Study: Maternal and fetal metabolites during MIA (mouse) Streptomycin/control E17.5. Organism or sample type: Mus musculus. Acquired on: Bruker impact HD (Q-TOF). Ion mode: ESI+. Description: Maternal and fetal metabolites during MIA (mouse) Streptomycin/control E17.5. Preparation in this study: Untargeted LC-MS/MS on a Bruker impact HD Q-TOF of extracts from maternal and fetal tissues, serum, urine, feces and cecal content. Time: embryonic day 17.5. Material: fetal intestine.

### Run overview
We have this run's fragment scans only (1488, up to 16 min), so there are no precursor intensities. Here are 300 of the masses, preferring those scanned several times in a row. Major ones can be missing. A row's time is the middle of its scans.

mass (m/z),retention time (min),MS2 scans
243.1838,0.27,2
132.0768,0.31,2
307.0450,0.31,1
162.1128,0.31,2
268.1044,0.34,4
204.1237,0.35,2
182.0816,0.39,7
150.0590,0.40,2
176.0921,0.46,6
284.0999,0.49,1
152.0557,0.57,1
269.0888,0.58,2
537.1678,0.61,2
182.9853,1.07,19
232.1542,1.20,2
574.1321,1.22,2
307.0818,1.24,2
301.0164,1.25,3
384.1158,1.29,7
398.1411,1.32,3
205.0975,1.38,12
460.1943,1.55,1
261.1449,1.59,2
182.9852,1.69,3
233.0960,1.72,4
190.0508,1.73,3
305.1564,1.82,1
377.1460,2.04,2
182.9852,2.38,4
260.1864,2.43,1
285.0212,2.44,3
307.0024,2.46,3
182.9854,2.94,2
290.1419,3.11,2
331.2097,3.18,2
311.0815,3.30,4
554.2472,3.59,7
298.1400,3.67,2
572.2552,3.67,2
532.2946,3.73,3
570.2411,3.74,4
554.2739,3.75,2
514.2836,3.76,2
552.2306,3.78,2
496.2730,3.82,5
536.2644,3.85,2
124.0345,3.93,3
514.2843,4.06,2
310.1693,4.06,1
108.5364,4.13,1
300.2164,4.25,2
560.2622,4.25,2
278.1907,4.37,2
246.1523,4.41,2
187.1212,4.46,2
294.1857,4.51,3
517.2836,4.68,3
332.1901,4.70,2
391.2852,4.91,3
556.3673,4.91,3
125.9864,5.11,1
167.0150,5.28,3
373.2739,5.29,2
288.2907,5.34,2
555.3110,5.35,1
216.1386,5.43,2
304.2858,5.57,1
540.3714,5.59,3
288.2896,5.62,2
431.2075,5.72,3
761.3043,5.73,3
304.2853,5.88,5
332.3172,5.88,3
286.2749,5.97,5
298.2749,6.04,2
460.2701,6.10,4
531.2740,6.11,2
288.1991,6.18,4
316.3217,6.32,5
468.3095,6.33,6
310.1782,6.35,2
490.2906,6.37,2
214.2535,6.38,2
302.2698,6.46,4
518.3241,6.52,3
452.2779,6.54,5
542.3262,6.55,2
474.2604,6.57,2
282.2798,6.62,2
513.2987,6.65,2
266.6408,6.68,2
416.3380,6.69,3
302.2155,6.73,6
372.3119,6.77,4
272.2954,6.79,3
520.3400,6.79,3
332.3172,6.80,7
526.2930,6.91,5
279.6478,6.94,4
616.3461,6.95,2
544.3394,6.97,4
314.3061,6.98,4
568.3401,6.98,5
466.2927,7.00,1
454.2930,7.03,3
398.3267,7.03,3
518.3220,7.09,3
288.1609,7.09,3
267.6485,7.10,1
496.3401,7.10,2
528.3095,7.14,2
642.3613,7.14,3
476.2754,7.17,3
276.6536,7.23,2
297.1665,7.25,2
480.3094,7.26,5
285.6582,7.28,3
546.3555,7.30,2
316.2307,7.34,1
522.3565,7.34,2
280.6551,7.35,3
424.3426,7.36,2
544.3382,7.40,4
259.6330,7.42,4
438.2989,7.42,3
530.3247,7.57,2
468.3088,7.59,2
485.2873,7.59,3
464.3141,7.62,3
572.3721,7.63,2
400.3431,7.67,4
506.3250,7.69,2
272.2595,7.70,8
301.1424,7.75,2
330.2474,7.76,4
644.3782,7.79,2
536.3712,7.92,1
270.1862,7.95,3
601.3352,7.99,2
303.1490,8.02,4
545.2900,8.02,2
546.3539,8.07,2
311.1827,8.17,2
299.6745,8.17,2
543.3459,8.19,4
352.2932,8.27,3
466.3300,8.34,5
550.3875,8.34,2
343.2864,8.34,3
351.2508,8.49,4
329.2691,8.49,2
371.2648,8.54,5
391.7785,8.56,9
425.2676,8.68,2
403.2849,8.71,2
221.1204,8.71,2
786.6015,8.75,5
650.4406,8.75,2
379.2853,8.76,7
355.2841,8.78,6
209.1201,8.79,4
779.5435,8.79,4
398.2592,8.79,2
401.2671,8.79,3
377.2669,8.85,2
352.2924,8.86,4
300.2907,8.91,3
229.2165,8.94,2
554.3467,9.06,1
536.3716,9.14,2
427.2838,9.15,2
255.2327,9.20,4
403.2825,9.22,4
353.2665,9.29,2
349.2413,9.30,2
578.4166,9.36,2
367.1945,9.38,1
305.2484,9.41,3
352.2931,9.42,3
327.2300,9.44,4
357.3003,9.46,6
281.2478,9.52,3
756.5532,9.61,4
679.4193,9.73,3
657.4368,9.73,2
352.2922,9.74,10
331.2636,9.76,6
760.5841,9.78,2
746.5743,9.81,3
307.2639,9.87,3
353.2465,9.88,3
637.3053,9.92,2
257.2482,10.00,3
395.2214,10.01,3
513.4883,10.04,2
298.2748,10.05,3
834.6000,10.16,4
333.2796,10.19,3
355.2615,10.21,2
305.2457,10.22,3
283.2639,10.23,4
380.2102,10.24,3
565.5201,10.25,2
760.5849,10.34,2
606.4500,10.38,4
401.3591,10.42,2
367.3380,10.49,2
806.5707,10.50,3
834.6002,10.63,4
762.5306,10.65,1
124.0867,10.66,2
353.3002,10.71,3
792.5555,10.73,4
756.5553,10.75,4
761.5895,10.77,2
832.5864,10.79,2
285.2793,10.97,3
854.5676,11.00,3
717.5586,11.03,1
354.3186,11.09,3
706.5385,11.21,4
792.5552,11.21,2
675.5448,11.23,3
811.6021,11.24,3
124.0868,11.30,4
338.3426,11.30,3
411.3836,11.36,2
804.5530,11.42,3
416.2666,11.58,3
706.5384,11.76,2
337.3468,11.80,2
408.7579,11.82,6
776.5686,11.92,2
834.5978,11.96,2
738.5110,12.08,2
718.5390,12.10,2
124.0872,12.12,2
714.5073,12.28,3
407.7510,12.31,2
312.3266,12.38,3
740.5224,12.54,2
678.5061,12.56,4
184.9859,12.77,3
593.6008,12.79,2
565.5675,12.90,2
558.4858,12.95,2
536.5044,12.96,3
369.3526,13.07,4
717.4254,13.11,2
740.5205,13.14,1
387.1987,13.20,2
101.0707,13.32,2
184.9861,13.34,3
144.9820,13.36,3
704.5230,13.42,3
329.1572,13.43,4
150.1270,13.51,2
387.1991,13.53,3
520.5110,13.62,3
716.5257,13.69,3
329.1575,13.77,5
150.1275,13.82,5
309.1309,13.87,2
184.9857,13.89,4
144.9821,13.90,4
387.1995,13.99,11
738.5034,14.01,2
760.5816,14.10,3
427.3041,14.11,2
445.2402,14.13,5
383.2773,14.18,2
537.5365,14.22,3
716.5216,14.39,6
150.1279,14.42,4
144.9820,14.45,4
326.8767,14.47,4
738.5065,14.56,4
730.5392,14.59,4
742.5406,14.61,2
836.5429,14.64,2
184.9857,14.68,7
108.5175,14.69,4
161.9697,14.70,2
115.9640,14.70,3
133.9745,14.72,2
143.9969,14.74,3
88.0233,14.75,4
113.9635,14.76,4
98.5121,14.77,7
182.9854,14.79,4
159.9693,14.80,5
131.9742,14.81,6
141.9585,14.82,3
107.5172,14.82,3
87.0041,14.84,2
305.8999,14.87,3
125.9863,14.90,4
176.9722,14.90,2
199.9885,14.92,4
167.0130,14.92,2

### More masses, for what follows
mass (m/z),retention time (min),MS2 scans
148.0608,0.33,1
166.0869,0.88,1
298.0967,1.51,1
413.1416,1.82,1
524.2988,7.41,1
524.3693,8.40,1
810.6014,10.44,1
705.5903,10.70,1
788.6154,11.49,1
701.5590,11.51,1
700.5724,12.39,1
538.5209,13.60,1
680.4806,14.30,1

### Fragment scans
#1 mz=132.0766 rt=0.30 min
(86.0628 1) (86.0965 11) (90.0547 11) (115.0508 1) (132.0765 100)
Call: Likely Creatine, CN(CC(=O)O)C(=N)N (C4H9N3O2, [M+H]+).

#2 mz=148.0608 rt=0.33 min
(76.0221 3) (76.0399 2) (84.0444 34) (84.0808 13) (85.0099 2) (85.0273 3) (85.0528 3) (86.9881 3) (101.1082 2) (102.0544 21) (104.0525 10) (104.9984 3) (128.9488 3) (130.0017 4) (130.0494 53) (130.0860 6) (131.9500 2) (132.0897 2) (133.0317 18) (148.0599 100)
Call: [M+H]+ of C5H9NO4: glutamic acid, NC(CCC(=O)O)C(=O)O.
Assigned peaks: m/z 76.0399 C2H6NO2+ (loss of C3H4O2) | m/z 84.0444 C4H6NO+ (loss of CH2O2 + H2O) | m/z 102.0544 C4H8NO2+ (loss of CH2O2) | m/z 130.0494 C5H8NO3+ (loss of H2O) | m/z 148.0599 precursor
Chance of each structure for C5H9NO4 [M+H]+: glutamic acid, NC(CCC(=O)O)C(=O)O 93% | not listed 7%

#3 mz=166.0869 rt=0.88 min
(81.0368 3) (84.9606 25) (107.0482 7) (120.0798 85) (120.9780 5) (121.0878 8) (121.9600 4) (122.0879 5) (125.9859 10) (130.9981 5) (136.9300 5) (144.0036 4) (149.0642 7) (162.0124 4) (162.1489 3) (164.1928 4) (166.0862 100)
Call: [M+H]+ of C9H11NO2; best candidate, uncertain: Phenylalanine, NC(Cc1ccccc1)C(=O)O. This scan alone may not settle the call.
Assigned peaks: m/z 107.0482 C7H7O+ (loss of C2H5NO) | m/z 120.0798 C8H10N+ (loss of CH2O2) | m/z 166.0862 precursor
Chance of each structure for C9H11NO2 [M+H]+: Phenylalanine, NC(Cc1ccccc1)C(=O)O 65% | not listed 35%

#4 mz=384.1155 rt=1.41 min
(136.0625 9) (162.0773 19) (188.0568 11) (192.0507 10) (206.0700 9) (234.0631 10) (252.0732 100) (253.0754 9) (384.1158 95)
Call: Level 2: S-N6-succinyladenosine | C14H17N5O8 | [M+H]+ | O=C(O)CC(Nc1ncnc2c1ncn2C1OC(CO)C(O)C1O)C(=O)O.
Assigned peaks: m/z 136.0625 C5H6N5+ protonated adenine | m/z 162.0773 C7H8N5+ | m/z 188.0568 C8H6N5O+ (loss of C6H12O7) | m/z 234.0631 C11H10N2O4+• | m/z 252.0732 C9H10N5O4+ (loss of C5H8O4) | m/z 384.1158 precursor

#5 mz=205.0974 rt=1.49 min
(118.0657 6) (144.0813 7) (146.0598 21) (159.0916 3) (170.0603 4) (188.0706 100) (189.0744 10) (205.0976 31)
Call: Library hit: Tryptophan; C11H12N2O2; [M+H]+; NC(Cc1c[nH]c2ccccc12)C(=O)O. Ambiguous: O=C(O)CNCc1c[nH]c2ccccc12 fits too.
Assigned peaks: m/z 118.0657 C8H8N+ (loss of C3H5NO2) | m/z 144.0813 C10H10N+ (loss of CH3NO2) | m/z 146.0598 C9H8NO+ (loss of C2H5NO) | m/z 159.0916 C10H11N2+ (loss of CH2O2) | m/z 170.0603 C11H8NO+ (loss of H2O + NH3) | m/z 188.0706 C11H10NO2+ (loss of NH3) | m/z 205.0976 precursor

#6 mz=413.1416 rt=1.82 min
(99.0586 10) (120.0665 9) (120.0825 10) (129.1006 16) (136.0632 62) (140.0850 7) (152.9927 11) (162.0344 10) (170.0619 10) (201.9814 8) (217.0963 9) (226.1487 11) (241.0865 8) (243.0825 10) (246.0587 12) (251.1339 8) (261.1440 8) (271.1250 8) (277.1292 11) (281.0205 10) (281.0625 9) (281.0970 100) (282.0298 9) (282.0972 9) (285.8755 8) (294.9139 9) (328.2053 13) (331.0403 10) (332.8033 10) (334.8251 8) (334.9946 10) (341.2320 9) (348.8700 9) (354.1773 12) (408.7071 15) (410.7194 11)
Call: [M+H]+ of C15H20N6O8; best candidate, uncertain: N6-Threonylcarbamoyladenosine, CC(O)C(NC(=O)Nc1ncnc2c1ncn2C1OC(CO)C(O)C1O)C(=O)O.
Assigned peaks: m/z 136.0632 C7H8N2O+• | m/z 217.0963 C12H13N2O2+ (loss of C3H8N4O6) | m/z 246.0587 C7H10N4O6+• | m/z 281.0625 C9H9N6O5+ (loss of C6H12O3) | m/z 281.0970 C9H17N2O8+ (loss of C6H4N4)
Chance of each structure for C15H20N6O8 [M+H]+: N6-Threonylcarbamoyladenosine, CC(O)C(NC(=O)Nc1ncnc2c1ncn2C1OC(CO)C(O)C1O)C(=O)O 53% | CC(O)C(NC(=O)Nc1ncnc2c1ncn2C1(CO)OCC(O)C1O)C(=O)O 5% | not listed 42%

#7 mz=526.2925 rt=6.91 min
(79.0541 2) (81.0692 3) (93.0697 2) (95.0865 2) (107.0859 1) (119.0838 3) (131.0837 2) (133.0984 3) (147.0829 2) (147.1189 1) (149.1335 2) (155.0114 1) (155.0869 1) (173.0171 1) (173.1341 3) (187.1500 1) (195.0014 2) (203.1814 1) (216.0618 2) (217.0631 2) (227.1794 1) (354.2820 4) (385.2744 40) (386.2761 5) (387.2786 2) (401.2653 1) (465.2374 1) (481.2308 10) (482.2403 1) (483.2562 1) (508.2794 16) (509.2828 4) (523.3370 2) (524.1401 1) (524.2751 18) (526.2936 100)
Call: Level 3: LPE 22:6 | C27H44NO7P | [M+H]+.
Assigned peaks: m/z 79.0541 C6H7+ | m/z 81.0692 C6H9+ | m/z 93.0697 C7H9+ | m/z 95.0865 C7H11+ | m/z 217.0631 C9H14O4P+ | m/z 385.2744 C25H37O3+ (loss of C2H8NO4P) | m/z 526.2936 precursor

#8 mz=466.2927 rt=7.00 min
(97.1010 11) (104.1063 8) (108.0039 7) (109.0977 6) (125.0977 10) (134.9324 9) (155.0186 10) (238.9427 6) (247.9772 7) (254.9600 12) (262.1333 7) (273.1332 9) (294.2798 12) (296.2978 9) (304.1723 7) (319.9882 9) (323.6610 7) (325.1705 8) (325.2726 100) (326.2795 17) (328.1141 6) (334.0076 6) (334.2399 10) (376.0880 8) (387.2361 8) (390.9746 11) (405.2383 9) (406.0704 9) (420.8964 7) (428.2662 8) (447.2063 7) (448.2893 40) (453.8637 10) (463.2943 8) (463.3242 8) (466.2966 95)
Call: Level 3: LPE 17:1 | C22H44NO7P | [M+H]+.
Assigned peaks: m/z 97.1010 C7H13+ | m/z 294.2798 C19H36NO+ (loss of C3H9O6P) | m/z 325.2726 C20H37O3+ (loss of C2H8NO4P) | m/z 405.2383 C20H38O6P+ (loss of C2H7NO) | m/z 466.2966 precursor

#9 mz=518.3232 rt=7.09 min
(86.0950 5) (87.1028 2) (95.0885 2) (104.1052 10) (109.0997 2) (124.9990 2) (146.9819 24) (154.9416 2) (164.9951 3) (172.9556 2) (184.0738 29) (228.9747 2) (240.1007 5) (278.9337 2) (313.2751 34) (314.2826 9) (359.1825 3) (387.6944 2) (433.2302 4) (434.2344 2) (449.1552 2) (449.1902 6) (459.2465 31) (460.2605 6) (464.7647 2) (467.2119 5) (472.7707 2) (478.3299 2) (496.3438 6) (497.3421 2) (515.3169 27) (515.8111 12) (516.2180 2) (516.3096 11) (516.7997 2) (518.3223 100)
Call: Probably LPC 16:0, C24H50NO7P, as [M+Na]+.
Assigned peaks: m/z 146.9819 C2H5NaO4P+ | m/z 459.2465 C21H41NaO7P+ (loss of C3H9N) | m/z 478.3299 C24H49NO6P+ (loss of HNaO) | m/z 518.3223 precursor

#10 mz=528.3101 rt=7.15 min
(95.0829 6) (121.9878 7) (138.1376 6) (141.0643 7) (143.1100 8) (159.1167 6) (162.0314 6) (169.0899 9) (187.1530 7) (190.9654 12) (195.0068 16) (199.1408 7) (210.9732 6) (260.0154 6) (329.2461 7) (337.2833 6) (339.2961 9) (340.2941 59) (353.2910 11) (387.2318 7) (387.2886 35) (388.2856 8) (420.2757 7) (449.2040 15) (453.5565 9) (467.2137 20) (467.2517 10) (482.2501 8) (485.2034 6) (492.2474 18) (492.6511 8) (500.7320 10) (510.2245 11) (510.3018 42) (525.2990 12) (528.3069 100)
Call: Fragments are those of a lysophosphatidylethanolamine. Mass fits LPE 22:5, C27H46NO7P, as [M+H]+.
Assigned peaks: m/z 159.1167 C12H15+ | m/z 162.0314 C5H9NO3P+ | m/z 329.2461 C22H33O2+ (loss of C5H14NO5P) | m/z 387.2886 C25H39O3+ (loss of C2H8NO4P) | m/z 388.2856 C24H38NO3+ (loss of C3H9O4P) | m/z 528.3069 precursor

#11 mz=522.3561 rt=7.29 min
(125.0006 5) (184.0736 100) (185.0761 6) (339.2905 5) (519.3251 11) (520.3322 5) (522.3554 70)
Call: lysophosphatidylcholine; LPC 18:1; C26H52NO7P; [M+H]+.
Assigned peaks: m/z 125.0006 C2H6O4P+ | m/z 184.0736 C5H15NO4P+ | m/z 339.2905 C21H39O3+ (loss of C5H14NO4P) | m/z 522.3554 precursor

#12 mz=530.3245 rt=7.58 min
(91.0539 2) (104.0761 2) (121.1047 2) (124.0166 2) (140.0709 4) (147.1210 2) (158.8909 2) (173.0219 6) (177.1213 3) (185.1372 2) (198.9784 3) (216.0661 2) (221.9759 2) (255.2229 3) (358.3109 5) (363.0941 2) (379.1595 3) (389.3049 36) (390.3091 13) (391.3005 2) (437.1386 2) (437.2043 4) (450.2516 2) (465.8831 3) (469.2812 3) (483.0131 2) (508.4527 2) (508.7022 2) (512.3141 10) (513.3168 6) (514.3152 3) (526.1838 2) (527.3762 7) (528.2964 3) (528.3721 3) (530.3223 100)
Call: [M+H]+ of LPE 22:4, C27H48NO7P (rule-based lipid annotation).
Assigned peaks: m/z 91.0539 C7H7+ | m/z 124.0166 C2H7NO3P+ | m/z 140.0709 C7H10NO2+ | m/z 198.9784 C7H4O5P+ | m/z 216.0661 C12H10NO3+ | m/z 358.3109 C24H40NO+ (loss of C3H9O6P) | m/z 389.3049 C25H41O3+ (loss of C2H8NO4P) | m/z 512.3141 C27H47NO6P+ (loss of H2O) | m/z 530.3223 precursor

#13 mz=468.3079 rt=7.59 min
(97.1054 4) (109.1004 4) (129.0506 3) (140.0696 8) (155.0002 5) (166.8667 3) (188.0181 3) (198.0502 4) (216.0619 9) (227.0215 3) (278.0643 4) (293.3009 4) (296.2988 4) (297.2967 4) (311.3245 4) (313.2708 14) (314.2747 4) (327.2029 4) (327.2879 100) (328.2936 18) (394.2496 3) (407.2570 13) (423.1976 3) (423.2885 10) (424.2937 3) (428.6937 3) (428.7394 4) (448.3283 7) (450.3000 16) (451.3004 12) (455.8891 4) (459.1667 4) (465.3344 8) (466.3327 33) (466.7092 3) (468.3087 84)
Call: Lipid: LPE 17:0 (C22H46NO7P, [M+H]+).
Assigned peaks: m/z 140.0696 C7H10NO2+ | m/z 327.2879 C20H39O3+ (loss of C2H8NO4P) | m/z 407.2570 C20H40O6P+ (loss of C2H7NO) | m/z 423.2885 C21H44O6P+ (loss of CH3NO) | m/z 468.3087 precursor

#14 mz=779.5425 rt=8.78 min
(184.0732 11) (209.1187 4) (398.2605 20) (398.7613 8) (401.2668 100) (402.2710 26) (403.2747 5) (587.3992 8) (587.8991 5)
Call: Tentatively the lipid MG 20:4 (C23H38O4, [2M+Na]+). This ion alone may not settle the call.
Assigned peaks: m/z 398.2605 C29H34O+• | m/z 401.2668 C23H38NaO4+

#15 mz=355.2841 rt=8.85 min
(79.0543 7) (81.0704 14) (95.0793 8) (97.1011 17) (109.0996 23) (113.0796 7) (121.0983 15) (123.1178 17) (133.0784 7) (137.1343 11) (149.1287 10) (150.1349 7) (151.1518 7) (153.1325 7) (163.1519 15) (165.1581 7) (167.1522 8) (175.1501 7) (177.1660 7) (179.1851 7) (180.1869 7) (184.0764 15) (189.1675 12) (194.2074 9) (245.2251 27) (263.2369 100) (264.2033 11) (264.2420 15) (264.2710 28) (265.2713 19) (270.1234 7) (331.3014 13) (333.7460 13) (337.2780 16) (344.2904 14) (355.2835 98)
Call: Probably MG 18:2, C21H38O4, as [M+H]+.

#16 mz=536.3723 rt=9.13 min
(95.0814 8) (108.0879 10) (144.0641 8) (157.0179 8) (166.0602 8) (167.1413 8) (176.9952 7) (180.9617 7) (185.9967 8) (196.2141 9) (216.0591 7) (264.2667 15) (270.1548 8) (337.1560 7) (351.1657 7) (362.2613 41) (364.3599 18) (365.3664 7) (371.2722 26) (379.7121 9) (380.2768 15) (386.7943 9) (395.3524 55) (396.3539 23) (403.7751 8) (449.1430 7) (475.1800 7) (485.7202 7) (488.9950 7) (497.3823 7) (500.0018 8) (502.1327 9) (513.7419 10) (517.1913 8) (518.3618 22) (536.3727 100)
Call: lysophosphatidylethanolamine; LPE 22:1; C27H54NO7P; [M+H]+. The chain is known only by its carbons and double bonds.
Assigned peaks: m/z 176.9952 C5H6O5P+ | m/z 371.2722 C21H40O3P+ (loss of C6H15NO4) | m/z 395.3524 C25H47O3+ (loss of C2H8NO4P) | m/z 518.3618 C27H53NO6P+ (loss of H2O) | m/z 536.3727 precursor

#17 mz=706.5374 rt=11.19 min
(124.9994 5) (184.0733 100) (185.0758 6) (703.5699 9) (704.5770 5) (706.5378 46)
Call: Lipid: PC 30:0 (C38H76NO8P, [M+H]+).
Assigned peaks: m/z 124.9994 C2H6O4P+ | m/z 184.0733 C5H15NO4P+ | m/z 706.5378 precursor

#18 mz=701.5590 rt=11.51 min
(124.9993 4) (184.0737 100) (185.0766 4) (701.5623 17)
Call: SM 34:2;O2, C39H77N2O6P, [M+H]+; sphingomyelin by its class-specific fragments.
Assigned peaks: m/z 184.0737 C5H15NO4P+ | m/z 701.5623 precursor

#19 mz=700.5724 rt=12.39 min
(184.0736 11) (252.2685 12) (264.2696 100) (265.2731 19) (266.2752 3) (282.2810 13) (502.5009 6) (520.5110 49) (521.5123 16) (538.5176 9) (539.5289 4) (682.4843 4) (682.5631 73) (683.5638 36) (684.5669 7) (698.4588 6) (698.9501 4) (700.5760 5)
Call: Lipid: HexCer 18:1;O2/16:0 (C40H77NO8, [M+H]+).
Assigned peaks: m/z 252.2685 C17H34N+ | m/z 538.5176 C34H68NO3+ (loss of C6H10O5) | m/z 682.5631 C40H76NO7+ (loss of H2O) | m/z 700.5760 precursor

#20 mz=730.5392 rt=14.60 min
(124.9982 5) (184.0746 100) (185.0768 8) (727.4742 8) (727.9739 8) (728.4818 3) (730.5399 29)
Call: PC 32:2, C40H76NO8P, [M+H]+; phosphatidylcholine by its class-specific fragments.

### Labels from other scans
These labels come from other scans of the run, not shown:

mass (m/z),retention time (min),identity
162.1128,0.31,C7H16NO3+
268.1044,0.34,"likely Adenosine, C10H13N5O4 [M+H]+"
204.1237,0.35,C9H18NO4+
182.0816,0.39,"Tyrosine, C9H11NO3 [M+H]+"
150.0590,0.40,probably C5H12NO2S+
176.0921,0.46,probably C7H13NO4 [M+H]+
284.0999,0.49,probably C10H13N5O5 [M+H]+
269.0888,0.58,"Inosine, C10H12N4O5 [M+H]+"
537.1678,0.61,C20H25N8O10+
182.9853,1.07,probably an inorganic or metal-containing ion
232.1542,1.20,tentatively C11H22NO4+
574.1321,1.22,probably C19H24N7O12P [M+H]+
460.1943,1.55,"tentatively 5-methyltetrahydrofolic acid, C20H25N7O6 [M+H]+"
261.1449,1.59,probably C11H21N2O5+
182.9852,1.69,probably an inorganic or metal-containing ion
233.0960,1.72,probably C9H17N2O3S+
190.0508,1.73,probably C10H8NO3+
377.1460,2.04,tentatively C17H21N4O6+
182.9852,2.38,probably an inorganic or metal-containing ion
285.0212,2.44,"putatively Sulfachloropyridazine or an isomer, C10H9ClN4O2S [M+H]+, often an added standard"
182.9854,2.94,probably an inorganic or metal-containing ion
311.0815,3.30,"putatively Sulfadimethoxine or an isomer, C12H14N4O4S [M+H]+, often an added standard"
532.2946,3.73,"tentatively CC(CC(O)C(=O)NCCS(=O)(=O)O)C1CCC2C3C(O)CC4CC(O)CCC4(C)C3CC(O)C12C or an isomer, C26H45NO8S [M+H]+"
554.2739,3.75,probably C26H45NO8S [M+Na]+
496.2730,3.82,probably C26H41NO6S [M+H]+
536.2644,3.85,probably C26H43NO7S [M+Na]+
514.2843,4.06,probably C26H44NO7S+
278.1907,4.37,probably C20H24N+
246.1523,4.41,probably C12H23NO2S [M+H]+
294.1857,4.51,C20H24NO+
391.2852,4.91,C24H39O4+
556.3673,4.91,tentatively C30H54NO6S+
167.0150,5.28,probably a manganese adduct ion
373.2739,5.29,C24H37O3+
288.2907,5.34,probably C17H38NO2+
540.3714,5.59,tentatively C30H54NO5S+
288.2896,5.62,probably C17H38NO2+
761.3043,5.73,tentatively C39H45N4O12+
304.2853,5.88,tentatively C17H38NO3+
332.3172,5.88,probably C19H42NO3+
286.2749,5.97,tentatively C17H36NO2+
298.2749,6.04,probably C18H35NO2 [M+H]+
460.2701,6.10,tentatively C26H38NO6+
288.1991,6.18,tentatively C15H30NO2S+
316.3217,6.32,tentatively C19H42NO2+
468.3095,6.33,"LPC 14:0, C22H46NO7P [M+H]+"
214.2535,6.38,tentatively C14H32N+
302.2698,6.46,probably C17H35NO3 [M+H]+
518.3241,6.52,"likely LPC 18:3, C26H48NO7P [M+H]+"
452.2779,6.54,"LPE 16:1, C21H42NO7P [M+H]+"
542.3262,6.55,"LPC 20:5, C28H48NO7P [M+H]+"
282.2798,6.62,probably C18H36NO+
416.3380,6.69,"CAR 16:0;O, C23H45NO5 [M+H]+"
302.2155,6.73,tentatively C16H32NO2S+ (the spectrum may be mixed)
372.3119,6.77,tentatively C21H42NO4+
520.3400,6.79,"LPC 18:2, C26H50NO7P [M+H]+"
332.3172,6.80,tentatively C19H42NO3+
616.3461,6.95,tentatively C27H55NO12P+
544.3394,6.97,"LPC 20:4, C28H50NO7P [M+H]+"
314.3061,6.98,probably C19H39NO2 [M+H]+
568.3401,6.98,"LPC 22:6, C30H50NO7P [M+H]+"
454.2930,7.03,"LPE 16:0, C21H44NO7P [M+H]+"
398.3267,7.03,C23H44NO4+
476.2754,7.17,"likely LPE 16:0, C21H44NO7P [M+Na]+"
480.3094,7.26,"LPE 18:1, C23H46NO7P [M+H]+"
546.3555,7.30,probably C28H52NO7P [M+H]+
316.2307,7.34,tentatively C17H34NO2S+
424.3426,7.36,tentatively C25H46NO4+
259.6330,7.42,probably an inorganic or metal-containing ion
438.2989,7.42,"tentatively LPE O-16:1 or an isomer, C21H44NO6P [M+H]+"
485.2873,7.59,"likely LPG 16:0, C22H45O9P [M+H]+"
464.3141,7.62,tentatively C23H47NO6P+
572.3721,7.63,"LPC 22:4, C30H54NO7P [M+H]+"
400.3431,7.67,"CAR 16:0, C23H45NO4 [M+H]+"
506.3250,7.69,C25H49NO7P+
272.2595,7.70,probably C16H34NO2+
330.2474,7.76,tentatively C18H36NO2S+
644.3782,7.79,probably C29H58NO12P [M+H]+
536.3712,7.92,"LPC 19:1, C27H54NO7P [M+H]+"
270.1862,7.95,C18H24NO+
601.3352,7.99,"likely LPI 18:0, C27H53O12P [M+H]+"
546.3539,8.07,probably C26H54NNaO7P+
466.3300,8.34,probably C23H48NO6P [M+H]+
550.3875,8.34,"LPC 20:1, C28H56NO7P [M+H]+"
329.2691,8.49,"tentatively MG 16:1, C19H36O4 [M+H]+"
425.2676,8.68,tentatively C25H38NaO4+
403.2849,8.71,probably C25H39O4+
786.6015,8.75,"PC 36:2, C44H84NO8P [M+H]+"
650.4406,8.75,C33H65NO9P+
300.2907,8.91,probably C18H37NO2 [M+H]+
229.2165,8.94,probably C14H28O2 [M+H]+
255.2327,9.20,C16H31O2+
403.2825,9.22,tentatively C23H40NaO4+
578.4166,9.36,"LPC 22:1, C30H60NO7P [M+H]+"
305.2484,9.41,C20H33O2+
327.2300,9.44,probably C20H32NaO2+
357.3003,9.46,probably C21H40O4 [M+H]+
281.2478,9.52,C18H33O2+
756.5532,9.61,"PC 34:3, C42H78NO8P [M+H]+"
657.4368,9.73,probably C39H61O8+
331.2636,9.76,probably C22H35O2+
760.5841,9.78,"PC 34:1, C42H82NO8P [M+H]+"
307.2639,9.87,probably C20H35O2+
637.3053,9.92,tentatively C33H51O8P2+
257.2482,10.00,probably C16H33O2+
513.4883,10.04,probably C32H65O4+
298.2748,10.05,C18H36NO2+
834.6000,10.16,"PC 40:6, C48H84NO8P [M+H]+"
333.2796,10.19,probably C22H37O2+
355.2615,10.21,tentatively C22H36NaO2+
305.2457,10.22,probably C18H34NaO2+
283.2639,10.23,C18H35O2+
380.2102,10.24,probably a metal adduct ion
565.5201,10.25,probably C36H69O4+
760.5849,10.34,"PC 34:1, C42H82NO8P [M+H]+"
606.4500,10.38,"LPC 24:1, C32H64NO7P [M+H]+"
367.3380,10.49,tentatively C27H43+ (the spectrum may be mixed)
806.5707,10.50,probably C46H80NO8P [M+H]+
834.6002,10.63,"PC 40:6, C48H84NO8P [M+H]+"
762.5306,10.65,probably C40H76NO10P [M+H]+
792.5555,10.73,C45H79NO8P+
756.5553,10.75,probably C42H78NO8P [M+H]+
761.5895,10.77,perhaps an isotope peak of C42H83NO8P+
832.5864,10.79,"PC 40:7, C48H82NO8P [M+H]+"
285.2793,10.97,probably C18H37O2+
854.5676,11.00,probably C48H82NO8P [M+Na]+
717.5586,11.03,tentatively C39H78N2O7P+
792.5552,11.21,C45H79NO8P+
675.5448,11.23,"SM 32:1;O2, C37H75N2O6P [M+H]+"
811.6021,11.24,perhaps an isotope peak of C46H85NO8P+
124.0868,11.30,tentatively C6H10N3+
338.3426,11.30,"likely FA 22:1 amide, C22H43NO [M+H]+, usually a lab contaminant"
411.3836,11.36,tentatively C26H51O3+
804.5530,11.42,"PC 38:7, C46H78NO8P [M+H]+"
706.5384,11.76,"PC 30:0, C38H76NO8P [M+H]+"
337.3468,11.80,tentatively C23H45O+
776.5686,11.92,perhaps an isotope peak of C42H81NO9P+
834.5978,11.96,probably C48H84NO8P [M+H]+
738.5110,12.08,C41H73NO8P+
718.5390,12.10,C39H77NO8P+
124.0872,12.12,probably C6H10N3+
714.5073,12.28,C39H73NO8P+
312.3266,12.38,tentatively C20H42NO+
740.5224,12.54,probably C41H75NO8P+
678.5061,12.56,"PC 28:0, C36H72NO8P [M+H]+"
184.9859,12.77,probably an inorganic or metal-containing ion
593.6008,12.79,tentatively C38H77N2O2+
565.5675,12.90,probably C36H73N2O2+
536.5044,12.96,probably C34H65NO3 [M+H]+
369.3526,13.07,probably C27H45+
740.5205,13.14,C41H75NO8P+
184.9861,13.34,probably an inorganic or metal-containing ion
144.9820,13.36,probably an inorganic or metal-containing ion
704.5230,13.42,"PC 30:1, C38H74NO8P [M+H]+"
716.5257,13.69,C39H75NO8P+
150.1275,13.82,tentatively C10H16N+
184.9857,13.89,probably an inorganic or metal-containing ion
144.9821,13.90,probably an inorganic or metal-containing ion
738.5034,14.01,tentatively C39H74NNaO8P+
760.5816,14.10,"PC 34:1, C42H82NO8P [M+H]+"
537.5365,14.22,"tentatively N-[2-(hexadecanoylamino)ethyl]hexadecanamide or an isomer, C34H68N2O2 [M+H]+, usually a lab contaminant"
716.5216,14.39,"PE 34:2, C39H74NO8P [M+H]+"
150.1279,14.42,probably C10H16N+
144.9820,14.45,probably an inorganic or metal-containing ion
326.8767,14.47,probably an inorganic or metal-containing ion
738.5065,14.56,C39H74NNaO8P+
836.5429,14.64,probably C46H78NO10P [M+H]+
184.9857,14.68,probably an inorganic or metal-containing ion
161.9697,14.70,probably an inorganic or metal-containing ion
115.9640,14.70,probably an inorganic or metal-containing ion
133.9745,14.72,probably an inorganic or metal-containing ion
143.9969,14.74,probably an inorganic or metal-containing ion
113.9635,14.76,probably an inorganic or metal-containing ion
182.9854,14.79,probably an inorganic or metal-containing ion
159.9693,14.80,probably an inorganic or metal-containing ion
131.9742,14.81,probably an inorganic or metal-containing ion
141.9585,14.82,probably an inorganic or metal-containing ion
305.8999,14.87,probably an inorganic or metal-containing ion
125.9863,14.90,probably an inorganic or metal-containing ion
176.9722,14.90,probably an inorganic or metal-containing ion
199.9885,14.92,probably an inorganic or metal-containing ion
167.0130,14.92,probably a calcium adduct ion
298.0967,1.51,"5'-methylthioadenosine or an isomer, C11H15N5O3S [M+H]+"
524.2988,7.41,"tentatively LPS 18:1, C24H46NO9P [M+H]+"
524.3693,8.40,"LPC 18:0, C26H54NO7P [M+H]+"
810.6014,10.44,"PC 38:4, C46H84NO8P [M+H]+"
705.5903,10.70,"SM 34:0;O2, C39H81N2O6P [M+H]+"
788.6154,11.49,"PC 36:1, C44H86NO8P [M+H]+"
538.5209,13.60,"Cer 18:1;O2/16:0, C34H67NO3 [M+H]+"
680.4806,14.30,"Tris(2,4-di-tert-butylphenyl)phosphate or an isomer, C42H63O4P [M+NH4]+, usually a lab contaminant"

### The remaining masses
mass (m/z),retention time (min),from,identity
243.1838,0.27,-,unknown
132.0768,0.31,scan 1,"likely Creatine, C4H9N3O2 [M+H]+"
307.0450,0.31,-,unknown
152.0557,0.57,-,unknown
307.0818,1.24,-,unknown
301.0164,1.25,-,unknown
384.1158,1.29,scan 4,"putatively S-N6-succinyladenosine, C14H17N5O8 [M+H]+"
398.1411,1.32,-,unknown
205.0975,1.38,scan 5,"putatively Tryptophan or an isomer, C11H12N2O2 [M+H]+"
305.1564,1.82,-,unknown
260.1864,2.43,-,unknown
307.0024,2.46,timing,"probably [M+Na]+ of the molecule that gives 285.0212 (putatively Sulfachloropyridazine or an isomer), often an added standard"
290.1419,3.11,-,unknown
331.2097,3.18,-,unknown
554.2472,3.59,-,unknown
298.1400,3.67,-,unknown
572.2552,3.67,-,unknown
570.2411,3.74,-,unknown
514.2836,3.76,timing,probably [M+H-H2O]+ of the molecule that gives 532.2946 (C26H45NO8S)
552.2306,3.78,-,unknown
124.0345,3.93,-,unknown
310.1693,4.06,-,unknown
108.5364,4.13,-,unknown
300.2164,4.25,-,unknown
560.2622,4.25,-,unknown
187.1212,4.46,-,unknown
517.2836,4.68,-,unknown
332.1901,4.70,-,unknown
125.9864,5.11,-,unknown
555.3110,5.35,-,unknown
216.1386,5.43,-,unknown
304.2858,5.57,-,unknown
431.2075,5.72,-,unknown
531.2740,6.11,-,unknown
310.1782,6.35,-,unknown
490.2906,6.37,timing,probably [M+Na]+ of the molecule that gives 468.3095 (LPC 14:0)
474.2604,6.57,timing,probably [M+Na]+ of the molecule that gives 452.2779 (LPE 16:1)
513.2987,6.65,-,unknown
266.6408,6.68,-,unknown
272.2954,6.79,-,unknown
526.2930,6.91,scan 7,"LPE 22:6, C27H44NO7P [M+H]+"
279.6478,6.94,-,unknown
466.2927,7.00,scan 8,"LPE 17:1, C22H44NO7P [M+H]+"
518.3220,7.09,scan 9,"likely LPC 16:0, C24H50NO7P [M+Na]+"
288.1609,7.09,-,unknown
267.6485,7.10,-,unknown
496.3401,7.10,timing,probably [M+H]+ of the molecule that gives 518.3220 (likely LPC 16:0)
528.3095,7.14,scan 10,"LPE 22:5, C27H46NO7P [M+H]+"
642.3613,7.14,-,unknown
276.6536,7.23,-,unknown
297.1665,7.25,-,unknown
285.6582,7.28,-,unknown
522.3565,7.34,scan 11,"LPC 18:1, C26H52NO7P [M+H]+"
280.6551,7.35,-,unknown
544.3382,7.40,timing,probably [M+Na]+ of the molecule that gives 522.3565 (LPC 18:1)
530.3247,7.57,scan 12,"LPE 22:4, C27H48NO7P [M+H]+"
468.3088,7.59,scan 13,"LPE 17:0, C22H46NO7P [M+H]+"
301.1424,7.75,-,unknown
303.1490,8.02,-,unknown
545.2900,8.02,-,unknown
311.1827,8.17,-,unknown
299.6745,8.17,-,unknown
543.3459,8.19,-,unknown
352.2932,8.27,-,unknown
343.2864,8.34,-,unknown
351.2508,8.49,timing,probably [M+Na]+ of the molecule that gives 329.2691 (tentatively MG 16:1)
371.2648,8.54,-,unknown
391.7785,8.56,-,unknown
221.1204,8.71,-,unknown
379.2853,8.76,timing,probably [M+H]+ of the molecule that gives 779.5435 (tentatively MG 20:4)
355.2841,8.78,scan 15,"likely MG 18:2, C21H38O4 [M+H]+"
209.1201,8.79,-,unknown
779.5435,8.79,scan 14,"tentatively MG 20:4, C23H38O4 [2M+Na]+"
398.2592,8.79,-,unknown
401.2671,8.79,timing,probably [M+Na]+ of the molecule that gives 779.5435 (tentatively MG 20:4)
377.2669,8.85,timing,probably [M+Na]+ of the molecule that gives 355.2841 (likely MG 18:2)
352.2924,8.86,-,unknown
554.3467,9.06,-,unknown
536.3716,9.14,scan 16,"LPE 22:1, C27H54NO7P [M+H]+"
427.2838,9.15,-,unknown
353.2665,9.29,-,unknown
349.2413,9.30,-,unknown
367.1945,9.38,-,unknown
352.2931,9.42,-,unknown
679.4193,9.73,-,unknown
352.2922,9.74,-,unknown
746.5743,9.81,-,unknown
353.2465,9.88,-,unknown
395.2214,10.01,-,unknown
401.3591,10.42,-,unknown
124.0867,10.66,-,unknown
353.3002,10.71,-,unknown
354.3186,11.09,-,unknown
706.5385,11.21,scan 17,"PC 30:0, C38H76NO8P [M+H]+"
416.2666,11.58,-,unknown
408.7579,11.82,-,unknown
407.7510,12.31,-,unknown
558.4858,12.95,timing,probably [M+Na]+ of the molecule that gives 536.5044 (C34H65NO3)
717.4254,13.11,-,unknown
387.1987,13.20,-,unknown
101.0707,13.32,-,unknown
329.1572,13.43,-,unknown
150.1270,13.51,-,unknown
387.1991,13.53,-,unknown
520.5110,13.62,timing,probably [M+H-H2O]+ of the molecule that gives 538.5209 (Cer 18:1;O2/16:0)
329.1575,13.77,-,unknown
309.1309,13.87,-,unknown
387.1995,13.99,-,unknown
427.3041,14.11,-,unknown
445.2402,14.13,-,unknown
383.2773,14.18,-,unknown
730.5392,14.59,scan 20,"PC 32:2, C40H76NO8P [M+H]+"
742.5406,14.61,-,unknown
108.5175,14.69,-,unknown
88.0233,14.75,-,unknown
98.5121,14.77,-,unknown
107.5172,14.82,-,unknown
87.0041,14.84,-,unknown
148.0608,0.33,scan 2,"glutamic acid, C5H9NO4 [M+H]+"
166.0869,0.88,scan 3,"tentatively Phenylalanine, C9H11NO2 [M+H]+"
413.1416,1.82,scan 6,"tentatively N6-Threonylcarbamoyladenosine, C15H20N6O8 [M+H]+"
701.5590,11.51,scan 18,"SM 34:2;O2, C39H77N2O6P [M+H]+"
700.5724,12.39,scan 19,"HexCer 18:1;O2/16:0, C40H77NO8 [M+H]+"

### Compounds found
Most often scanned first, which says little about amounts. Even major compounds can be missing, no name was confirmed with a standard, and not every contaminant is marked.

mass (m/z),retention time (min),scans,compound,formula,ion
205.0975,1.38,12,putatively Tryptophan or an isomer,C11H12N2O2,[M+H]+
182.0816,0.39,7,Tyrosine,C9H11NO3,[M+H]+
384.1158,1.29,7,putatively S-N6-succinyladenosine,C14H17N5O8,[M+H]+
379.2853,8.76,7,tentatively MG 20:4,C23H38O4,probably [M+H]+
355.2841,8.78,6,likely MG 18:2,C21H38O4,[M+H]+
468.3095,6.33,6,LPC 14:0,C22H46NO7P,[M+H]+
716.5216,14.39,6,PE 34:2,C39H74NO8P,[M+H]+
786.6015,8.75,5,PC 36:2,C44H84NO8P,[M+H]+
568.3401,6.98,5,LPC 22:6,C30H50NO7P,[M+H]+
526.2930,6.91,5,LPE 22:6,C27H44NO7P,[M+H]+
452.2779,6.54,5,LPE 16:1,C21H42NO7P,[M+H]+
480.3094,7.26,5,LPE 18:1,C23H46NO7P,[M+H]+
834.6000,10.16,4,PC 40:6,C48H84NO8P,[M+H]+
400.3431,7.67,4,CAR 16:0,C23H45NO4,[M+H]+
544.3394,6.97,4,LPC 20:4,C28H50NO7P,[M+H]+
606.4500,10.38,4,LPC 24:1,C32H64NO7P,[M+H]+
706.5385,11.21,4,PC 30:0,C38H76NO8P,[M+H]+
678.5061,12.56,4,PC 28:0,C36H72NO8P,[M+H]+
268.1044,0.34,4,likely Adenosine,C10H13N5O4,[M+H]+
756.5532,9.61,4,PC 34:3,C42H78NO8P,[M+H]+
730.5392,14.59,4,PC 32:2,C40H76NO8P,[M+H]+
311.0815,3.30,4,"putatively Sulfadimethoxine or an isomer, often an added standard",C12H14N4O4S,[M+H]+
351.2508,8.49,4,tentatively MG 16:1,C19H36O4,probably [M+Na]+
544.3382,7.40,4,LPC 18:1,C26H52NO7P,probably [M+Na]+
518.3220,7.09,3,likely LPC 16:0,C24H50NO7P,[M+Na]+
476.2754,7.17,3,likely LPE 16:0,C21H44NO7P,[M+Na]+
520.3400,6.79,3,LPC 18:2,C26H50NO7P,[M+H]+
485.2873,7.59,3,likely LPG 16:0,C22H45O9P,[M+H]+
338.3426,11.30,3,"likely FA 22:1 amide, usually a lab contaminant",C22H43NO,[M+H]+
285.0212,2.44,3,"putatively Sulfachloropyridazine or an isomer, often an added standard",C10H9ClN4O2S,[M+H]+
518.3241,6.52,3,likely LPC 18:3,C26H48NO7P,[M+H]+
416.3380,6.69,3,CAR 16:0;O,C23H45NO5,[M+H]+
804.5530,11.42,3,PC 38:7,C46H78NO8P,[M+H]+
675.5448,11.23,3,SM 32:1;O2,C37H75N2O6P,[M+H]+
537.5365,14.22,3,"tentatively N-[2-(hexadecanoylamino)ethyl]hexadecanamide or an isomer, usually a lab contaminant",C34H68N2O2,[M+H]+
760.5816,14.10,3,PC 34:1,C42H82NO8P,[M+H]+
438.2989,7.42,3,tentatively LPE O-16:1 or an isomer,C21H44NO6P,[M+H]+
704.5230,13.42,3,PC 30:1,C38H74NO8P,[M+H]+
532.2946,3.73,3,tentatively CC(CC(O)C(=O)NCCS(=O)(=O)O)C1CCC2C3C(O)CC4CC(O)CCC4(C)C3CC(O)C12C or an isomer,C26H45NO8S,[M+H]+
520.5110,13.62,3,Cer 18:1;O2/16:0,C34H67NO3,probably [M+H-H2O]+
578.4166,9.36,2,LPC 22:1,C30H60NO7P,[M+H]+
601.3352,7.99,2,likely LPI 18:0,C27H53O12P,[M+H]+
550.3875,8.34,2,LPC 20:1,C28H56NO7P,[M+H]+
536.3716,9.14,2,LPE 22:1,C27H54NO7P,[M+H]+
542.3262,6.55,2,LPC 20:5,C28H48NO7P,[M+H]+
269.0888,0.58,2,Inosine,C10H12N4O5,[M+H]+
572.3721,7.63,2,LPC 22:4,C30H54NO7P,[M+H]+
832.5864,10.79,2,PC 40:7,C48H82NO8P,[M+H]+
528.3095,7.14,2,LPE 22:5,C27H46NO7P,[M+H]+
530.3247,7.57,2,LPE 22:4,C27H48NO7P,[M+H]+
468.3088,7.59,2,LPE 17:0,C22H46NO7P,[M+H]+
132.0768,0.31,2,likely Creatine,C4H9N3O2,[M+H]+
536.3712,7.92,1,LPC 19:1,C27H54NO7P,[M+H]+
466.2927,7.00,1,LPE 17:1,C22H44NO7P,[M+H]+
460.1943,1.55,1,tentatively 5-methyltetrahydrofolic acid,C20H25N7O6,[M+H]+
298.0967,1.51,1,5'-methylthioadenosine or an isomer,C11H15N5O3S,[M+H]+
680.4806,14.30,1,"Tris(2,4-di-tert-butylphenyl)phosphate or an isomer, usually a lab contaminant",C42H63O4P,[M+NH4]+
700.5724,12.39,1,HexCer 18:1;O2/16:0,C40H77NO8,[M+H]+
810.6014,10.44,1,PC 38:4,C46H84NO8P,[M+H]+
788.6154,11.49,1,PC 36:1,C44H86NO8P,[M+H]+
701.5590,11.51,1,SM 34:2;O2,C39H77N2O6P,[M+H]+
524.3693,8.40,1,LPC 18:0,C26H54NO7P,[M+H]+
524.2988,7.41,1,tentatively LPS 18:1,C24H46NO9P,[M+H]+
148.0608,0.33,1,glutamic acid,C5H9NO4,[M+H]+
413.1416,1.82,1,tentatively N6-Threonylcarbamoyladenosine,C15H20N6O8,[M+H]+
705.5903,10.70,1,SM 34:0;O2,C39H81N2O6P,[M+H]+
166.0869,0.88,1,tentatively Phenylalanine,C9H11NO2,[M+H]+